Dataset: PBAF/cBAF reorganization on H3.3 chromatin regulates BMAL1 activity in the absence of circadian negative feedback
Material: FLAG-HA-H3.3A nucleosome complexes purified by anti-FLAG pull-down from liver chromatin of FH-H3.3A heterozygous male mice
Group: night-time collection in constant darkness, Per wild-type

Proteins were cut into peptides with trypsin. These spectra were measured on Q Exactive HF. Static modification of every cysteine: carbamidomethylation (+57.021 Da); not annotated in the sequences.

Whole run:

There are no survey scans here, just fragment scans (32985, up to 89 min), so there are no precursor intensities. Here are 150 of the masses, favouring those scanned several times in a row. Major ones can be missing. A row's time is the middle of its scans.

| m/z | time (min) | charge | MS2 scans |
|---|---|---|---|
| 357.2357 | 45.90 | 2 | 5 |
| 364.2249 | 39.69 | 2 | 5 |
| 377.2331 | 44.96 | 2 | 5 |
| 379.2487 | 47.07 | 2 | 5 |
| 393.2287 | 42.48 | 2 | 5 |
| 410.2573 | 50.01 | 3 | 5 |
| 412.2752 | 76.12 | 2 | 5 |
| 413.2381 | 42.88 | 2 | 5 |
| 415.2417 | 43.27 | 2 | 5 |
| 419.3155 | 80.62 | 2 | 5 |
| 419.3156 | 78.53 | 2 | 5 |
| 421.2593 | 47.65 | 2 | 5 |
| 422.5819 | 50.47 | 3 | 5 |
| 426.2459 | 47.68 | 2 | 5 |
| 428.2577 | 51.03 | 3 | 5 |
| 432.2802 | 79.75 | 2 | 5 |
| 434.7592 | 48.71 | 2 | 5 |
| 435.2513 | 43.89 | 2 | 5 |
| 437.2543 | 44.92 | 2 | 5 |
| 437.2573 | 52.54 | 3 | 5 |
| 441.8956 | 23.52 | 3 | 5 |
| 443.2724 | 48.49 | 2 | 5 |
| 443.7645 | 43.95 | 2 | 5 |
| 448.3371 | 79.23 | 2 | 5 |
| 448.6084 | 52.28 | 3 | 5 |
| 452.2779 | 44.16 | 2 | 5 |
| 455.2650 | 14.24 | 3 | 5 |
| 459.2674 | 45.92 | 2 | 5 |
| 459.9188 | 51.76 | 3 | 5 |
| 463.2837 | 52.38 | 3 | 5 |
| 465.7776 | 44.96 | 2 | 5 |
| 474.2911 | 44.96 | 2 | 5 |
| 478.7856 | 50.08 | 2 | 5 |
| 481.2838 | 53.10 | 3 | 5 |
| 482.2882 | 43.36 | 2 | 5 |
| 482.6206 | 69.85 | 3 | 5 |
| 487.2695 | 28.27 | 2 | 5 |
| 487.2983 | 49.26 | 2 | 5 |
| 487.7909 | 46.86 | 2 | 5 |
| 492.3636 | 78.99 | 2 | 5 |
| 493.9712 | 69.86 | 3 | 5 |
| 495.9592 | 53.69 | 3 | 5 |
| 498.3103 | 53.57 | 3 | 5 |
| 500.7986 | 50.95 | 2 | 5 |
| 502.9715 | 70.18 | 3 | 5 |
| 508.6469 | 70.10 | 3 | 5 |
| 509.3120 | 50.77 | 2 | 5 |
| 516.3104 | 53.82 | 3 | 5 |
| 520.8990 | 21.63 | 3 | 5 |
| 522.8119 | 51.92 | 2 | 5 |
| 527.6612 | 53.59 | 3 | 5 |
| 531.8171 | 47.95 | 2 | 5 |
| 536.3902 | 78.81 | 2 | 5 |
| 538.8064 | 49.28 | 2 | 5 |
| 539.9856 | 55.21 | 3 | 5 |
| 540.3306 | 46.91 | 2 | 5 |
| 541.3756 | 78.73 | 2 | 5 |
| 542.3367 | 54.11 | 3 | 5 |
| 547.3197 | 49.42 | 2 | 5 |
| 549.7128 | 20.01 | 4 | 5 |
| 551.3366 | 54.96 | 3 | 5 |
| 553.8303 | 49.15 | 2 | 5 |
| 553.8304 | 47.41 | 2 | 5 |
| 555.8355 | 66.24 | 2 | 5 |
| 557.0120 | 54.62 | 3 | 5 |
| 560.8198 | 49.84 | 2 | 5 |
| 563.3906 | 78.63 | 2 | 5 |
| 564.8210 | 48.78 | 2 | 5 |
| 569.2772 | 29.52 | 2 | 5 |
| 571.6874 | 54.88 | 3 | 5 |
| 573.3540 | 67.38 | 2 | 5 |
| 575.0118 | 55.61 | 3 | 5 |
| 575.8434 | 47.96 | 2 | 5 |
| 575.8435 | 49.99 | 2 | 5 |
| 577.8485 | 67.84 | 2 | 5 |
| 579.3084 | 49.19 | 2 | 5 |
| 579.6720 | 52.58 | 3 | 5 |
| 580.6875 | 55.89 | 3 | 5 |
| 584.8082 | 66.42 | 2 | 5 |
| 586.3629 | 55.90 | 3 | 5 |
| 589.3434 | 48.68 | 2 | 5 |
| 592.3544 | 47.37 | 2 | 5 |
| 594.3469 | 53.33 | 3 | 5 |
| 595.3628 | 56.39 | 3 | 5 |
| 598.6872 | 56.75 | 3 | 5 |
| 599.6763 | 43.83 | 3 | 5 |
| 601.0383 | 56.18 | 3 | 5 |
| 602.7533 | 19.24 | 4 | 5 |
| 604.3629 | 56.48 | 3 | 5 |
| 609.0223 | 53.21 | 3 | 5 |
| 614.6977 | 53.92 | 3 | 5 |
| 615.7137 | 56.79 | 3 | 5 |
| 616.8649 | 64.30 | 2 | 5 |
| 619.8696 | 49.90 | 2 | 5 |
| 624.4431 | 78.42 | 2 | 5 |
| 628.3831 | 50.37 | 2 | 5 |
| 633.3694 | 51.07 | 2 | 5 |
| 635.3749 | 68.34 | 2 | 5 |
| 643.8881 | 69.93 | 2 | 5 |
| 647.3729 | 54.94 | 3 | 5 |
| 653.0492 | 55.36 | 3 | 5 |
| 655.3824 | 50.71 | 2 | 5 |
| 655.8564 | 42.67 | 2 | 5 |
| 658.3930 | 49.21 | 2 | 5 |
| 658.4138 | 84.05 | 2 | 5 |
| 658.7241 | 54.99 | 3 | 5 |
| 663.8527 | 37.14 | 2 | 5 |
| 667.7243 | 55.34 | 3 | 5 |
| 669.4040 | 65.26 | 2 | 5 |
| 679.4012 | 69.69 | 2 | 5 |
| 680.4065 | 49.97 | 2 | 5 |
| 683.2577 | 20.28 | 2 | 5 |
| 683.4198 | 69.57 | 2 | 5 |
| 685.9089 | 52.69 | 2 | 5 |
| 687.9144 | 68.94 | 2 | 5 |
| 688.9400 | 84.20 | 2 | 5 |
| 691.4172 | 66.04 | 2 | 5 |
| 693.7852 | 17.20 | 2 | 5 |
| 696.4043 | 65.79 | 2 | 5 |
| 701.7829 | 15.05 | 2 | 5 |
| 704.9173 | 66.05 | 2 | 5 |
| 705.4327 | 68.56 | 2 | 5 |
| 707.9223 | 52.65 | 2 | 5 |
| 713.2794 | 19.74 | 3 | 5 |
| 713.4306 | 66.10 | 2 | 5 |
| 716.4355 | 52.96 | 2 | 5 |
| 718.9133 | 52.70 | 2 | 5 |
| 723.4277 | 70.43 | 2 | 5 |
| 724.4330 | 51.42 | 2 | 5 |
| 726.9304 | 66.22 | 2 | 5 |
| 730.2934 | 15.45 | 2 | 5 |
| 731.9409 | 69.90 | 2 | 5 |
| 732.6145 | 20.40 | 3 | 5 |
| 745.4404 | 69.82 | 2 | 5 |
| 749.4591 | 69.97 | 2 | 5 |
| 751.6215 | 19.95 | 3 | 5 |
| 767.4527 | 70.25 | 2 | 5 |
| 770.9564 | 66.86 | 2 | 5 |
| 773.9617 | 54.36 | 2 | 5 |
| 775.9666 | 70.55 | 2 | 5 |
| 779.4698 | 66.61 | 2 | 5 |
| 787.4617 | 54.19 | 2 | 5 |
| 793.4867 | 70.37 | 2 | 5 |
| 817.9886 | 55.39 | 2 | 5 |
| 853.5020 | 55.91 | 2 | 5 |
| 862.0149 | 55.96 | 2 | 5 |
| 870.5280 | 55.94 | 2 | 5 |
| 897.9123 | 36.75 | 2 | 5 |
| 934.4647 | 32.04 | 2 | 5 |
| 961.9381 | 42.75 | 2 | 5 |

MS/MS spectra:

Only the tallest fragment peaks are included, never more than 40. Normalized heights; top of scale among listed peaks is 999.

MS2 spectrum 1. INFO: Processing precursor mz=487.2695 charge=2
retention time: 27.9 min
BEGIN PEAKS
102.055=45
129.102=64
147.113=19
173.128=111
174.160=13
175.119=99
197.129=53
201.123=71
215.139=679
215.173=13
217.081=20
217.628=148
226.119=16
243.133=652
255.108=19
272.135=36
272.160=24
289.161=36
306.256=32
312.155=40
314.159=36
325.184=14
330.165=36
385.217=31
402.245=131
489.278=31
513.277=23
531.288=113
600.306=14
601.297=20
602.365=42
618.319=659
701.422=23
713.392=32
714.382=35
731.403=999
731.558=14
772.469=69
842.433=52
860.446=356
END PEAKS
Peak labels:
m/z 102.06: imm E
m/z 173.13: internal IS-CO
m/z 175.12: y1
m/z 201.12: internal IS
m/z 215.14: a2
m/z 217.08: internal SE
m/z 243.13: b2
m/z 272.14: y2-NH3
m/z 289.16: y2
m/z 312.16: internal EIS-H2O
m/z 330.17: internal EIS
m/z 385.22: y3-NH3
m/z 402.25: y3
m/z 513.28: y4-H2O
m/z 531.29: y4
m/z 600.31: y5-H2O
m/z 601.30: y5-NH3
m/z 618.32: y5
m/z 713.39: y6-H2O
m/z 714.38: y6-NH3
m/z 731.40: y6
m/z 842.43: y7-H2O
m/z 860.45: y7
Sequence: IEISELNR, probability 0.99

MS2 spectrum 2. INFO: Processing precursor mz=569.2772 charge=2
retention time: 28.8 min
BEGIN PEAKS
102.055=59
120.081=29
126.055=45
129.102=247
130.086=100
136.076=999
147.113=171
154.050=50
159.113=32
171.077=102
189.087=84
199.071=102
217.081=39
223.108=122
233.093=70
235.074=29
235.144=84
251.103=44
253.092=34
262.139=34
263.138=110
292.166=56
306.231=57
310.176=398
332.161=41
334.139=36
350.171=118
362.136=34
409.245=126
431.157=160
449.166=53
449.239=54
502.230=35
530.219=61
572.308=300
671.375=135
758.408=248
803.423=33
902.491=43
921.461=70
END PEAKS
Peak labels:
m/z 102.06: a1
m/z 129.10: y1-H2O
m/z 130.09: y1-NH3
m/z 136.08: imm Y
m/z 147.11: y1
m/z 189.09: a2
m/z 199.07: b2-H2O
m/z 217.08: b2
m/z 223.11: internal SY-CO
m/z 233.09: internal SY-H2O
m/z 235.14: internal VY-CO
m/z 251.10: internal SY
m/z 263.14: internal VY
m/z 292.17: y2-H2O
m/z 310.18: y2
m/z 332.16: internal YSV-H2O
m/z 350.17: internal YSV
m/z 362.14: b3-H2O
m/z 409.25: y3
m/z 449.17: b4-H2O
m/z 449.24: internal SVYV
m/z 572.31: y4
m/z 671.38: y5
m/z 758.41: y6
Sequence: ESYSVYVYK, probability 0.99

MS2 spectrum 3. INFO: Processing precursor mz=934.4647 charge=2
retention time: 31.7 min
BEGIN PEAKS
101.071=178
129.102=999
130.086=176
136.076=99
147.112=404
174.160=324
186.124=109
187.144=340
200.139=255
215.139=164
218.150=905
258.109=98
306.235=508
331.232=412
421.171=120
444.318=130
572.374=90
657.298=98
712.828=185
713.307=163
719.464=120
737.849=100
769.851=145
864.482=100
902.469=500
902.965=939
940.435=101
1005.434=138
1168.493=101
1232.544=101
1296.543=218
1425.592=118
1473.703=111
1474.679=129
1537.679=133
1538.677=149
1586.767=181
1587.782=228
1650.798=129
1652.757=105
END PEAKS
Peak labels:
m/z 101.07: imm Q
m/z 129.10: y1-H2O
m/z 130.09: y1-NH3
m/z 136.08: imm Y
m/z 147.11: y1
m/z 187.14: a2
m/z 200.14: y2-H2O
m/z 215.14: b2
m/z 218.15: y2
m/z 331.23: y3
m/z 421.17: internal QEY
m/z 444.32: y4
m/z 572.37: y5
m/z 864.48: y7
m/z 902.47: precursor-CH4SO++
m/z 902.97: precursor-CH4SO++ 13C
m/z 1232.54: b10-CH4SO
m/z 1296.54: b10
m/z 1473.70: b12-CH4SO
m/z 1537.68: b12
m/z 1538.68: b12 13C
Sequence: TLNDM(+15.99)RQEYEQLIAK, probability 0.99

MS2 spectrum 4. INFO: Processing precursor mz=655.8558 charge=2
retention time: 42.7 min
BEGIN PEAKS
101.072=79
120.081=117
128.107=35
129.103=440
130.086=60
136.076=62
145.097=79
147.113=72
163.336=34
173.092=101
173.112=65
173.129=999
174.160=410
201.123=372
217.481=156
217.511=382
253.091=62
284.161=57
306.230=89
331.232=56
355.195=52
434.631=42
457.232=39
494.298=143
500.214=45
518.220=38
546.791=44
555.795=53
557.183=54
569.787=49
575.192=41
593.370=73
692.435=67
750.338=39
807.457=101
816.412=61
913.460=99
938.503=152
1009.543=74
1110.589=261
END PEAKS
Peak labels:
m/z 129.10: y1-H2O
m/z 130.09: y1-NH3
m/z 136.08: imm Y
m/z 145.10: internal TA-CO
m/z 147.11: y1
m/z 173.09: internal TA
m/z 173.13: a2
m/z 201.12: b2
m/z 284.16: b3-H2O
m/z 331.23: y3
m/z 355.20: b4-H2O
m/z 494.30: y4
m/z 546.79: y10-H2O++
m/z 555.80: y10++
m/z 593.37: y5
m/z 692.44: y6
m/z 807.46: y7
m/z 938.50: y8
m/z 1009.54: y9
m/z 1110.59: y10
Sequence: TVTAMDVVYALK, probability 0.99

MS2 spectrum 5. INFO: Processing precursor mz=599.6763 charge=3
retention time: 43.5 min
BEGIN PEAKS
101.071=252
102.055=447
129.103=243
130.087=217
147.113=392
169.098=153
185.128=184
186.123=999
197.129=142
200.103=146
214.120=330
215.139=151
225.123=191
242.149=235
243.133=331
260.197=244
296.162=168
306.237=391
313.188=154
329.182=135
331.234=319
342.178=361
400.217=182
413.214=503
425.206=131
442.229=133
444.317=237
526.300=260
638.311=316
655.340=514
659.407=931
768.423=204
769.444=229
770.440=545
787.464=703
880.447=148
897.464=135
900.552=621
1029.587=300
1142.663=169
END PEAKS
Peak labels:
m/z 101.07: imm Q
m/z 102.06: imm E
m/z 129.10: y1-H2O
m/z 130.09: y1-NH3
m/z 147.11: y1
m/z 185.13: internal AL
m/z 186.12: a2
m/z 200.10: internal QA
m/z 214.12: b2
m/z 215.14: internal LE-CO
m/z 225.12: internal LE-H2O
m/z 242.15: internal LQ
m/z 243.13: internal LE
m/z 260.20: y2
m/z 313.19: internal QAL
m/z 329.18: internal LQS
m/z 331.23: y3
m/z 342.18: b3
m/z 400.22: internal SQLA
m/z 413.21: b4
m/z 442.23: internal QALE
m/z 444.32: y4
m/z 526.30: b5
m/z 638.31: b6-NH3
m/z 655.34: b6
m/z 659.41: y6
m/z 768.42: b7
m/z 769.44: y7-H2O
m/z 770.44: y7-NH3
m/z 787.46: y7
m/z 880.45: b8-NH3
m/z 897.46: b8
m/z 900.55: y8
m/z 1029.59: y9
m/z 1142.66: y10
Sequence: NVQALEIELQSQLALK, probability 0.99

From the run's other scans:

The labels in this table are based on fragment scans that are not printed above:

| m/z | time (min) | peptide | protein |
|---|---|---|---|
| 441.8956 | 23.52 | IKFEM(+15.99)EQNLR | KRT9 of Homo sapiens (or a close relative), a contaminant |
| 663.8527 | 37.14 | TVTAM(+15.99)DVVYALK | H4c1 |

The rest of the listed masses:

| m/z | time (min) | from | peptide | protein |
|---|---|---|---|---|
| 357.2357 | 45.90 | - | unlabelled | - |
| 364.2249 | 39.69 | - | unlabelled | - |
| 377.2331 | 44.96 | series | likely a PEG-type polymer or detergent, one of a series 44.026 Da apart in neutral mass | - |
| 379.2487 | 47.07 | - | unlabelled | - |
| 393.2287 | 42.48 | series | likely a PEG-type polymer or detergent, one of a series 44.026 Da apart in neutral mass | - |
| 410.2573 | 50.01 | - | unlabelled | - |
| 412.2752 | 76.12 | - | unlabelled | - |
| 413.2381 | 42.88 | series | likely a PEG-type polymer or detergent, one of a series 44.026 Da apart in neutral mass | - |
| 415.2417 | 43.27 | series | likely a PEG-type polymer or detergent, one of a series 44.026 Da apart in neutral mass | - |
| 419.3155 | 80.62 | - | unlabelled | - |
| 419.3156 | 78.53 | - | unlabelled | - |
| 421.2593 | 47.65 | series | likely a PEG-type polymer or detergent, one of a series 44.026 Da apart in neutral mass | - |
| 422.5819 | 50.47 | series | likely a PEG-type polymer or detergent, one of a series 44.026 Da apart in neutral mass | - |
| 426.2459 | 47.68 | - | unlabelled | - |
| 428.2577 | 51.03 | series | likely a PEG-type polymer or detergent, one of a series 44.026 Da apart in neutral mass | - |
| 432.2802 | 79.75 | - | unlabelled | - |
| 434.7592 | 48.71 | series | likely a PEG-type polymer or detergent, one of a series 44.026 Da apart in neutral mass | - |
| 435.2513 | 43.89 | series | likely a PEG-type polymer or detergent, one of a series 44.026 Da apart in neutral mass | - |
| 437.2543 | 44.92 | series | likely a PEG-type polymer or detergent, one of a series 44.026 Da apart in neutral mass | - |
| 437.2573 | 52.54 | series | likely a PEG-type polymer or detergent, one of a series 44.026 Da apart in neutral mass | - |
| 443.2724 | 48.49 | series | likely a PEG-type polymer or detergent, one of a series 44.026 Da apart in neutral mass | - |
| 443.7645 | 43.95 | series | likely a PEG-type polymer or detergent, one of a series 44.026 Da apart in neutral mass | - |
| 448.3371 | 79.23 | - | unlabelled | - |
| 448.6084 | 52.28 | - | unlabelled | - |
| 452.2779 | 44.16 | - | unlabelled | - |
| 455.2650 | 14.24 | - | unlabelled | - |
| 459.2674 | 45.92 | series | likely a PEG-type polymer or detergent, one of a series 44.026 Da apart in neutral mass | - |
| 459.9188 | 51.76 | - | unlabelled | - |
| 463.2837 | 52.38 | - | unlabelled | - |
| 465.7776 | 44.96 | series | likely a PEG-type polymer or detergent, one of a series 44.026 Da apart in neutral mass | - |
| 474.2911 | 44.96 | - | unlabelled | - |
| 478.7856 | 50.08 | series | likely a PEG-type polymer or detergent, one of a series 44.026 Da apart in neutral mass | - |
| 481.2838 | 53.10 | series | likely a PEG-type polymer or detergent, one of a series 44.026 Da apart in neutral mass | - |
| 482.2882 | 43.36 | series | likely a PEG-type polymer or detergent, one of a series 44.026 Da apart in neutral mass | - |
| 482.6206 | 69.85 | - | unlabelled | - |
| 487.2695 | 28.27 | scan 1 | IEISELNR | KRT1 of Homo sapiens (or a close relative), a contaminant |
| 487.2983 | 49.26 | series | likely a PEG-type polymer or detergent, one of a series 44.026 Da apart in neutral mass | - |
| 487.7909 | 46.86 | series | likely a PEG-type polymer or detergent, one of a series 44.026 Da apart in neutral mass | - |
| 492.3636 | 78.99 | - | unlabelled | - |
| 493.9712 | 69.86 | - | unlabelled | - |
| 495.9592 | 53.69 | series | likely a PEG-type polymer or detergent, one of a series 44.026 Da apart in neutral mass | - |
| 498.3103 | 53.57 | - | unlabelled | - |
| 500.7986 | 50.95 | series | likely a PEG-type polymer or detergent, one of a series 44.026 Da apart in neutral mass | - |
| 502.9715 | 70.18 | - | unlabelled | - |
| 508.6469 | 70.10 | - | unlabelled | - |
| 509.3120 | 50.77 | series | likely a PEG-type polymer or detergent, one of a series 44.026 Da apart in neutral mass | - |
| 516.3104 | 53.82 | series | likely a PEG-type polymer or detergent, one of a series 44.026 Da apart in neutral mass | - |
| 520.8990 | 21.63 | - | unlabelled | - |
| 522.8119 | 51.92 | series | likely a PEG-type polymer or detergent, one of a series 44.026 Da apart in neutral mass | - |
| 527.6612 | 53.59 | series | likely a PEG-type polymer or detergent, one of a series 44.026 Da apart in neutral mass | - |
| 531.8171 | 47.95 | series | likely a PEG-type polymer or detergent, one of a series 44.026 Da apart in neutral mass | - |
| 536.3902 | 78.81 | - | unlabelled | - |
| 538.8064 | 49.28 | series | likely a PEG-type polymer or detergent, one of a series 44.026 Da apart in neutral mass | - |
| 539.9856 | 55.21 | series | likely a PEG-type polymer or detergent, one of a series 44.026 Da apart in neutral mass | - |
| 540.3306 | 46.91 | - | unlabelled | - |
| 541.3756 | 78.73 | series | likely a PEG-type polymer or detergent, one of a series 44.026 Da apart in neutral mass | - |
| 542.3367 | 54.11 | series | likely a PEG-type polymer or detergent, one of a series 44.026 Da apart in neutral mass | - |
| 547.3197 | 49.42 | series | likely a PEG-type polymer or detergent, one of a series 44.026 Da apart in neutral mass | - |
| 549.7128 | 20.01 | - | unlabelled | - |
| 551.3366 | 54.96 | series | likely a PEG-type polymer or detergent, one of a series 44.026 Da apart in neutral mass | - |
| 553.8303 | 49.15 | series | likely a PEG-type polymer or detergent, one of a series 44.026 Da apart in neutral mass | - |
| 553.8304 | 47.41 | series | likely a PEG-type polymer or detergent, one of a series 44.026 Da apart in neutral mass | - |
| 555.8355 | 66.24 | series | likely a PEG-type polymer or detergent, one of a series 44.026 Da apart in neutral mass | - |
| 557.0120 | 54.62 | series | likely a PEG-type polymer or detergent, one of a series 44.026 Da apart in neutral mass | - |
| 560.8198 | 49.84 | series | likely a PEG-type polymer or detergent, one of a series 44.026 Da apart in neutral mass | - |
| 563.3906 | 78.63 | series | likely a PEG-type polymer or detergent, one of a series 44.026 Da apart in neutral mass | - |
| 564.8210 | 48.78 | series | likely a PEG-type polymer or detergent, one of a series 44.026 Da apart in neutral mass | - |
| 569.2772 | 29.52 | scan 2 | ESYSVYVYK | H2bc4 (or a close relative) |
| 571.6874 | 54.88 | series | likely a PEG-type polymer or detergent, one of a series 44.026 Da apart in neutral mass | - |
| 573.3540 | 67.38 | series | likely a PEG-type polymer or detergent, one of a series 44.026 Da apart in neutral mass | - |
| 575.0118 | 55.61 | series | likely a PEG-type polymer or detergent, one of a series 44.026 Da apart in neutral mass | - |
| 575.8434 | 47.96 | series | likely a PEG-type polymer or detergent, one of a series 44.026 Da apart in neutral mass | - |
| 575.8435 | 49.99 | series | likely a PEG-type polymer or detergent, one of a series 44.026 Da apart in neutral mass | - |
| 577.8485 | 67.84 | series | likely a PEG-type polymer or detergent, one of a series 44.026 Da apart in neutral mass | - |
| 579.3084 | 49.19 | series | likely a PEG-type polymer or detergent, one of a series 44.026 Da apart in neutral mass | - |
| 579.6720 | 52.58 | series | likely a PEG-type polymer or detergent, one of a series 44.026 Da apart in neutral mass | - |
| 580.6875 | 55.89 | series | likely a PEG-type polymer or detergent, one of a series 44.026 Da apart in neutral mass | - |
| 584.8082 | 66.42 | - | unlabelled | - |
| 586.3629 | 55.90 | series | likely a PEG-type polymer or detergent, one of a series 44.026 Da apart in neutral mass | - |
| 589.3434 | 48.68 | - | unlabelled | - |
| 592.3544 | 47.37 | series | likely a PEG-type polymer or detergent, one of a series 44.026 Da apart in neutral mass | - |
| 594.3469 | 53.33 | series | likely a PEG-type polymer or detergent, one of a series 44.026 Da apart in neutral mass | - |
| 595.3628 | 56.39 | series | likely a PEG-type polymer or detergent, one of a series 44.026 Da apart in neutral mass | - |
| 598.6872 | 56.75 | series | likely a PEG-type polymer or detergent, one of a series 44.026 Da apart in neutral mass | - |
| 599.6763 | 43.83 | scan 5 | NVQALEIELQSQLALK | KRT10 of Homo sapiens (or a close relative), a contaminant |
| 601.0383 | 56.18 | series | likely a PEG-type polymer or detergent, one of a series 44.026 Da apart in neutral mass | - |
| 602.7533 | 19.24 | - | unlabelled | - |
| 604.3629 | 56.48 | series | likely a PEG-type polymer or detergent, one of a series 44.026 Da apart in neutral mass | - |
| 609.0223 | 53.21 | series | likely a PEG-type polymer or detergent, one of a series 44.026 Da apart in neutral mass | - |
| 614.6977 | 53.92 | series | likely a PEG-type polymer or detergent, one of a series 44.026 Da apart in neutral mass | - |
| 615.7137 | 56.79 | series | likely a PEG-type polymer or detergent, one of a series 44.026 Da apart in neutral mass | - |
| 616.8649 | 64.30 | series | likely a PEG-type polymer or detergent, one of a series 44.026 Da apart in neutral mass | - |
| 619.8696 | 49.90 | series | likely a PEG-type polymer or detergent, one of a series 44.026 Da apart in neutral mass | - |
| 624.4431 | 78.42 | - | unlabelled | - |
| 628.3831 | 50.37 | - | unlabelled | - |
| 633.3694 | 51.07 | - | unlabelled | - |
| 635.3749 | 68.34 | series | likely a PEG-type polymer or detergent, one of a series 44.026 Da apart in neutral mass | - |
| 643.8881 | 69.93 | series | likely a PEG-type polymer or detergent, one of a series 44.026 Da apart in neutral mass | - |
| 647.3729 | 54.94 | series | likely a PEG-type polymer or detergent, one of a series 44.026 Da apart in neutral mass | - |
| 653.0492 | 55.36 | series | likely a PEG-type polymer or detergent, one of a series 44.026 Da apart in neutral mass | - |
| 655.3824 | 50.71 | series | likely a PEG-type polymer or detergent, one of a series 44.026 Da apart in neutral mass | - |
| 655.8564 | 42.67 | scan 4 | TVTAMDVVYALK | H4c1 |
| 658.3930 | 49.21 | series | likely a PEG-type polymer or detergent, one of a series 44.026 Da apart in neutral mass | - |
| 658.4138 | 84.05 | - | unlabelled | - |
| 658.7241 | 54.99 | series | likely a PEG-type polymer or detergent, one of a series 44.026 Da apart in neutral mass | - |
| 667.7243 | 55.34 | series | likely a PEG-type polymer or detergent, one of a series 44.026 Da apart in neutral mass | - |
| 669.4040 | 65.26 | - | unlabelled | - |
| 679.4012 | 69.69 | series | likely a PEG-type polymer or detergent, one of a series 44.026 Da apart in neutral mass | - |
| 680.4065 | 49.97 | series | likely a PEG-type polymer or detergent, one of a series 44.026 Da apart in neutral mass | - |
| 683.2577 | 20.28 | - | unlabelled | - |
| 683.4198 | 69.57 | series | likely a PEG-type polymer or detergent, one of a series 44.026 Da apart in neutral mass | - |
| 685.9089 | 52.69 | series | likely a PEG-type polymer or detergent, one of a series 44.026 Da apart in neutral mass | - |
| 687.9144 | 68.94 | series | likely a PEG-type polymer or detergent, one of a series 44.026 Da apart in neutral mass | - |
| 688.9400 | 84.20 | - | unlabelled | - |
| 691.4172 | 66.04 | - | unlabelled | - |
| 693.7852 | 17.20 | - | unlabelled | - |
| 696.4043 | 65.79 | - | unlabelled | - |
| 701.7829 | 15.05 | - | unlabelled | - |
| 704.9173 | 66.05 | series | likely a PEG-type polymer or detergent, one of a series 44.026 Da apart in neutral mass | - |
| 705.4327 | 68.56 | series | likely a PEG-type polymer or detergent, one of a series 44.026 Da apart in neutral mass | - |
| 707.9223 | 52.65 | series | likely a PEG-type polymer or detergent, one of a series 44.026 Da apart in neutral mass | - |
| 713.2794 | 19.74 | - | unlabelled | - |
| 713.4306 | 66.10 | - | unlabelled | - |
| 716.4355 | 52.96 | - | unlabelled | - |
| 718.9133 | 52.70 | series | likely a PEG-type polymer or detergent, one of a series 44.026 Da apart in neutral mass | - |
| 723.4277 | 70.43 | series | likely a PEG-type polymer or detergent, one of a series 44.026 Da apart in neutral mass | - |
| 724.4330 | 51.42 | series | likely a PEG-type polymer or detergent, one of a series 44.026 Da apart in neutral mass | - |
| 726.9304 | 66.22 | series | likely a PEG-type polymer or detergent, one of a series 44.026 Da apart in neutral mass | - |
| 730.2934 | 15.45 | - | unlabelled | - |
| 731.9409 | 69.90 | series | likely a PEG-type polymer or detergent, one of a series 44.026 Da apart in neutral mass | - |
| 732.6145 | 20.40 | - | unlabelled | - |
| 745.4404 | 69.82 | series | likely a PEG-type polymer or detergent, one of a series 44.026 Da apart in neutral mass | - |
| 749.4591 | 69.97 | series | likely a PEG-type polymer or detergent, one of a series 44.026 Da apart in neutral mass | - |
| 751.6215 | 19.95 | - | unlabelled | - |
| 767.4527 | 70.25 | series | likely a PEG-type polymer or detergent, one of a series 44.026 Da apart in neutral mass | - |
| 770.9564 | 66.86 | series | likely a PEG-type polymer or detergent, one of a series 44.026 Da apart in neutral mass | - |
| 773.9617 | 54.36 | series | likely a PEG-type polymer or detergent, one of a series 44.026 Da apart in neutral mass | - |
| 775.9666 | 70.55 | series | likely a PEG-type polymer or detergent, one of a series 44.026 Da apart in neutral mass | - |
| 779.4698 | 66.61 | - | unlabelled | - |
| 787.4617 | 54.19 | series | likely a PEG-type polymer or detergent, one of a series 44.026 Da apart in neutral mass | - |
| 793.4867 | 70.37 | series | likely a PEG-type polymer or detergent, one of a series 44.026 Da apart in neutral mass | - |
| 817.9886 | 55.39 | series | likely a PEG-type polymer or detergent, one of a series 44.026 Da apart in neutral mass | - |
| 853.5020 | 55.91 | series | likely a PEG-type polymer or detergent, one of a series 44.026 Da apart in neutral mass | - |
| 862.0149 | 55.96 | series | likely a PEG-type polymer or detergent, one of a series 44.026 Da apart in neutral mass | - |
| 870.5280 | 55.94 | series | likely a PEG-type polymer or detergent, one of a series 44.026 Da apart in neutral mass | - |
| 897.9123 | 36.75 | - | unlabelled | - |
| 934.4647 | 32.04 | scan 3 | TLNDM(+15.99)RQEYEQLIAK | KRT9 of Homo sapiens (or a close relative), a contaminant |
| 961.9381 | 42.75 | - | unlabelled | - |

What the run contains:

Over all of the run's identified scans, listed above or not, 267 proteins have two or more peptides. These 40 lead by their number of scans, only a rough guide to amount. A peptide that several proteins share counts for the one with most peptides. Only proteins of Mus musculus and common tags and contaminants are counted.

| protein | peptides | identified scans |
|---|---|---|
| Keratin, type II cytoskeletal 1 (KRT1, P04264, Homo sapiens), a common contaminant | 78 | 221 |
| Keratin, type I cytoskeletal 9 (KRT9, P35527, Homo sapiens), a common contaminant | 61 | 189 |
| Trypsin (P00761, Sus scrofa), a common contaminant | 21 | 146 |
| Histone H4 (H4c1, P62806) | 24 | 133 |
| Keratin, type I cytoskeletal 10 (KRT10, P13645, Homo sapiens), a common contaminant | 44 | 117 |
| Keratin, type II cytoskeletal 2 epidermal (KRT2, P35908, Homo sapiens), a common contaminant | 51 | 86 |
| Keratin, type II cytoskeletal 5 (KRT5, P13647, Homo sapiens), a common contaminant | 38 | 65 |
| DNA-directed RNA polymerase II subunit RPB1 (Polr2a, P08775) | 51 | 60 |
| Cytosolic 10-formyltetrahydrofolate dehydrogenase (Aldh1l1, Q8R0Y6) | 42 | 53 |
| Keratin, type I cytoskeletal 14 (KRT14, P02533, Homo sapiens), a common contaminant | 30 | 51 |
| Protease 1 (P15636, Achromobacter lyticus), a common contaminant | 17 | 50 |
| Ig gamma-1 chain C region, membrane-bound form (Ighg1, P01869) | 16 | 48 |
| Desmoplakin (Dsp, E9Q557) | 36 | 42 |
| Heat shock cognate 71 kDa protein (Hspa8, P63017) | 28 | 38 |
| U5 small nuclear ribonucleoprotein 200 kDa helicase (Snrnp200, Q6P4T2) | 35 | 37 |
| DNA-directed RNA polymerase II subunit RPB2 (Polr2b, Q8CFI7) | 31 | 37 |
| Albumin (ALB, P02768, Homo sapiens), a common contaminant | 26 | 37 |
| Keratin, type II cytoskeletal 6A (KRT6A, P02538, Homo sapiens), a common contaminant | 23 | 33 |
| Pre-mRNA-processing-splicing factor 8 (Prpf8, Q99PV0) | 31 | 32 |
| Thyroid hormone receptor-associated protein 3 (Thrap3, Q569Z6) | 22 | 32 |
| Histone H2B type 1-C/E/G (H2bc4, Q6ZWY9) (or a close relative) | 6 | 32 |
| Actin, cytoplasmic 2 (Actg1, P63260) | 22 | 31 |
| N-acylneuraminate cytidylyltransferase (Cmas, Q99KK2) | 20 | 31 |
| Core histone macro-H2A.1 (Macroh2a1, Q9QZQ8) | 18 | 31 |
| Albumin (Alb, P07724) | 23 | 30 |
| Bcl-2-associated transcription factor 1 (Bclaf1, Q8K019) | 20 | 30 |
| Keratin, type I cytoskeletal 16 (KRT16, P08779, Homo sapiens), a common contaminant | 18 | 30 |
| Protein polybromo-1 (Pbrm1, Q8BSQ9) | 27 | 29 |
| IgE L chain kappa (A0A0D5ZY64) | 13 | 29 |
| Histone H2A type 1-B (H2ac4, C0HKE1) (or a close relative) | 8 | 29 |
| 116 kDa U5 small nuclear ribonucleoprotein component (Eftud2, O08810) | 24 | 28 |
| Histone H3.3 (H3-3a, P84244) (or a close relative) | 11 | 28 |
| Heterogeneous nuclear ribonucleoprotein K (Hnrnpk, P61979) | 16 | 24 |
| RuvB-like 2 (Ruvbl2, Q9WTM5) | 21 | 23 |
| SWI/SNF-related matrix-associated actin-dependent regulator of chromatin subfamily A member 5 (Smarca5, Q91ZW3) | 21 | 23 |
| SWI/SNF complex subunit SMARCC2 (Smarcc2, Q6PDG5) | 18 | 23 |
| SWI/SNF-related matrix-associated actin-dependent regulator of chromatin subfamily A member 4 (Smarca4, Q3TKT4) | 19 | 21 |
| Splicing factor 3B subunit 2 (Sf3b2, Q3UJB0) | 17 | 20 |
| RuvB-like 1 (Ruvbl1, P60122) | 15 | 20 |
| Apoptotic chromatin condensation inducer in the nucleus (Acin1, Q9JIX8) | 15 | 19 |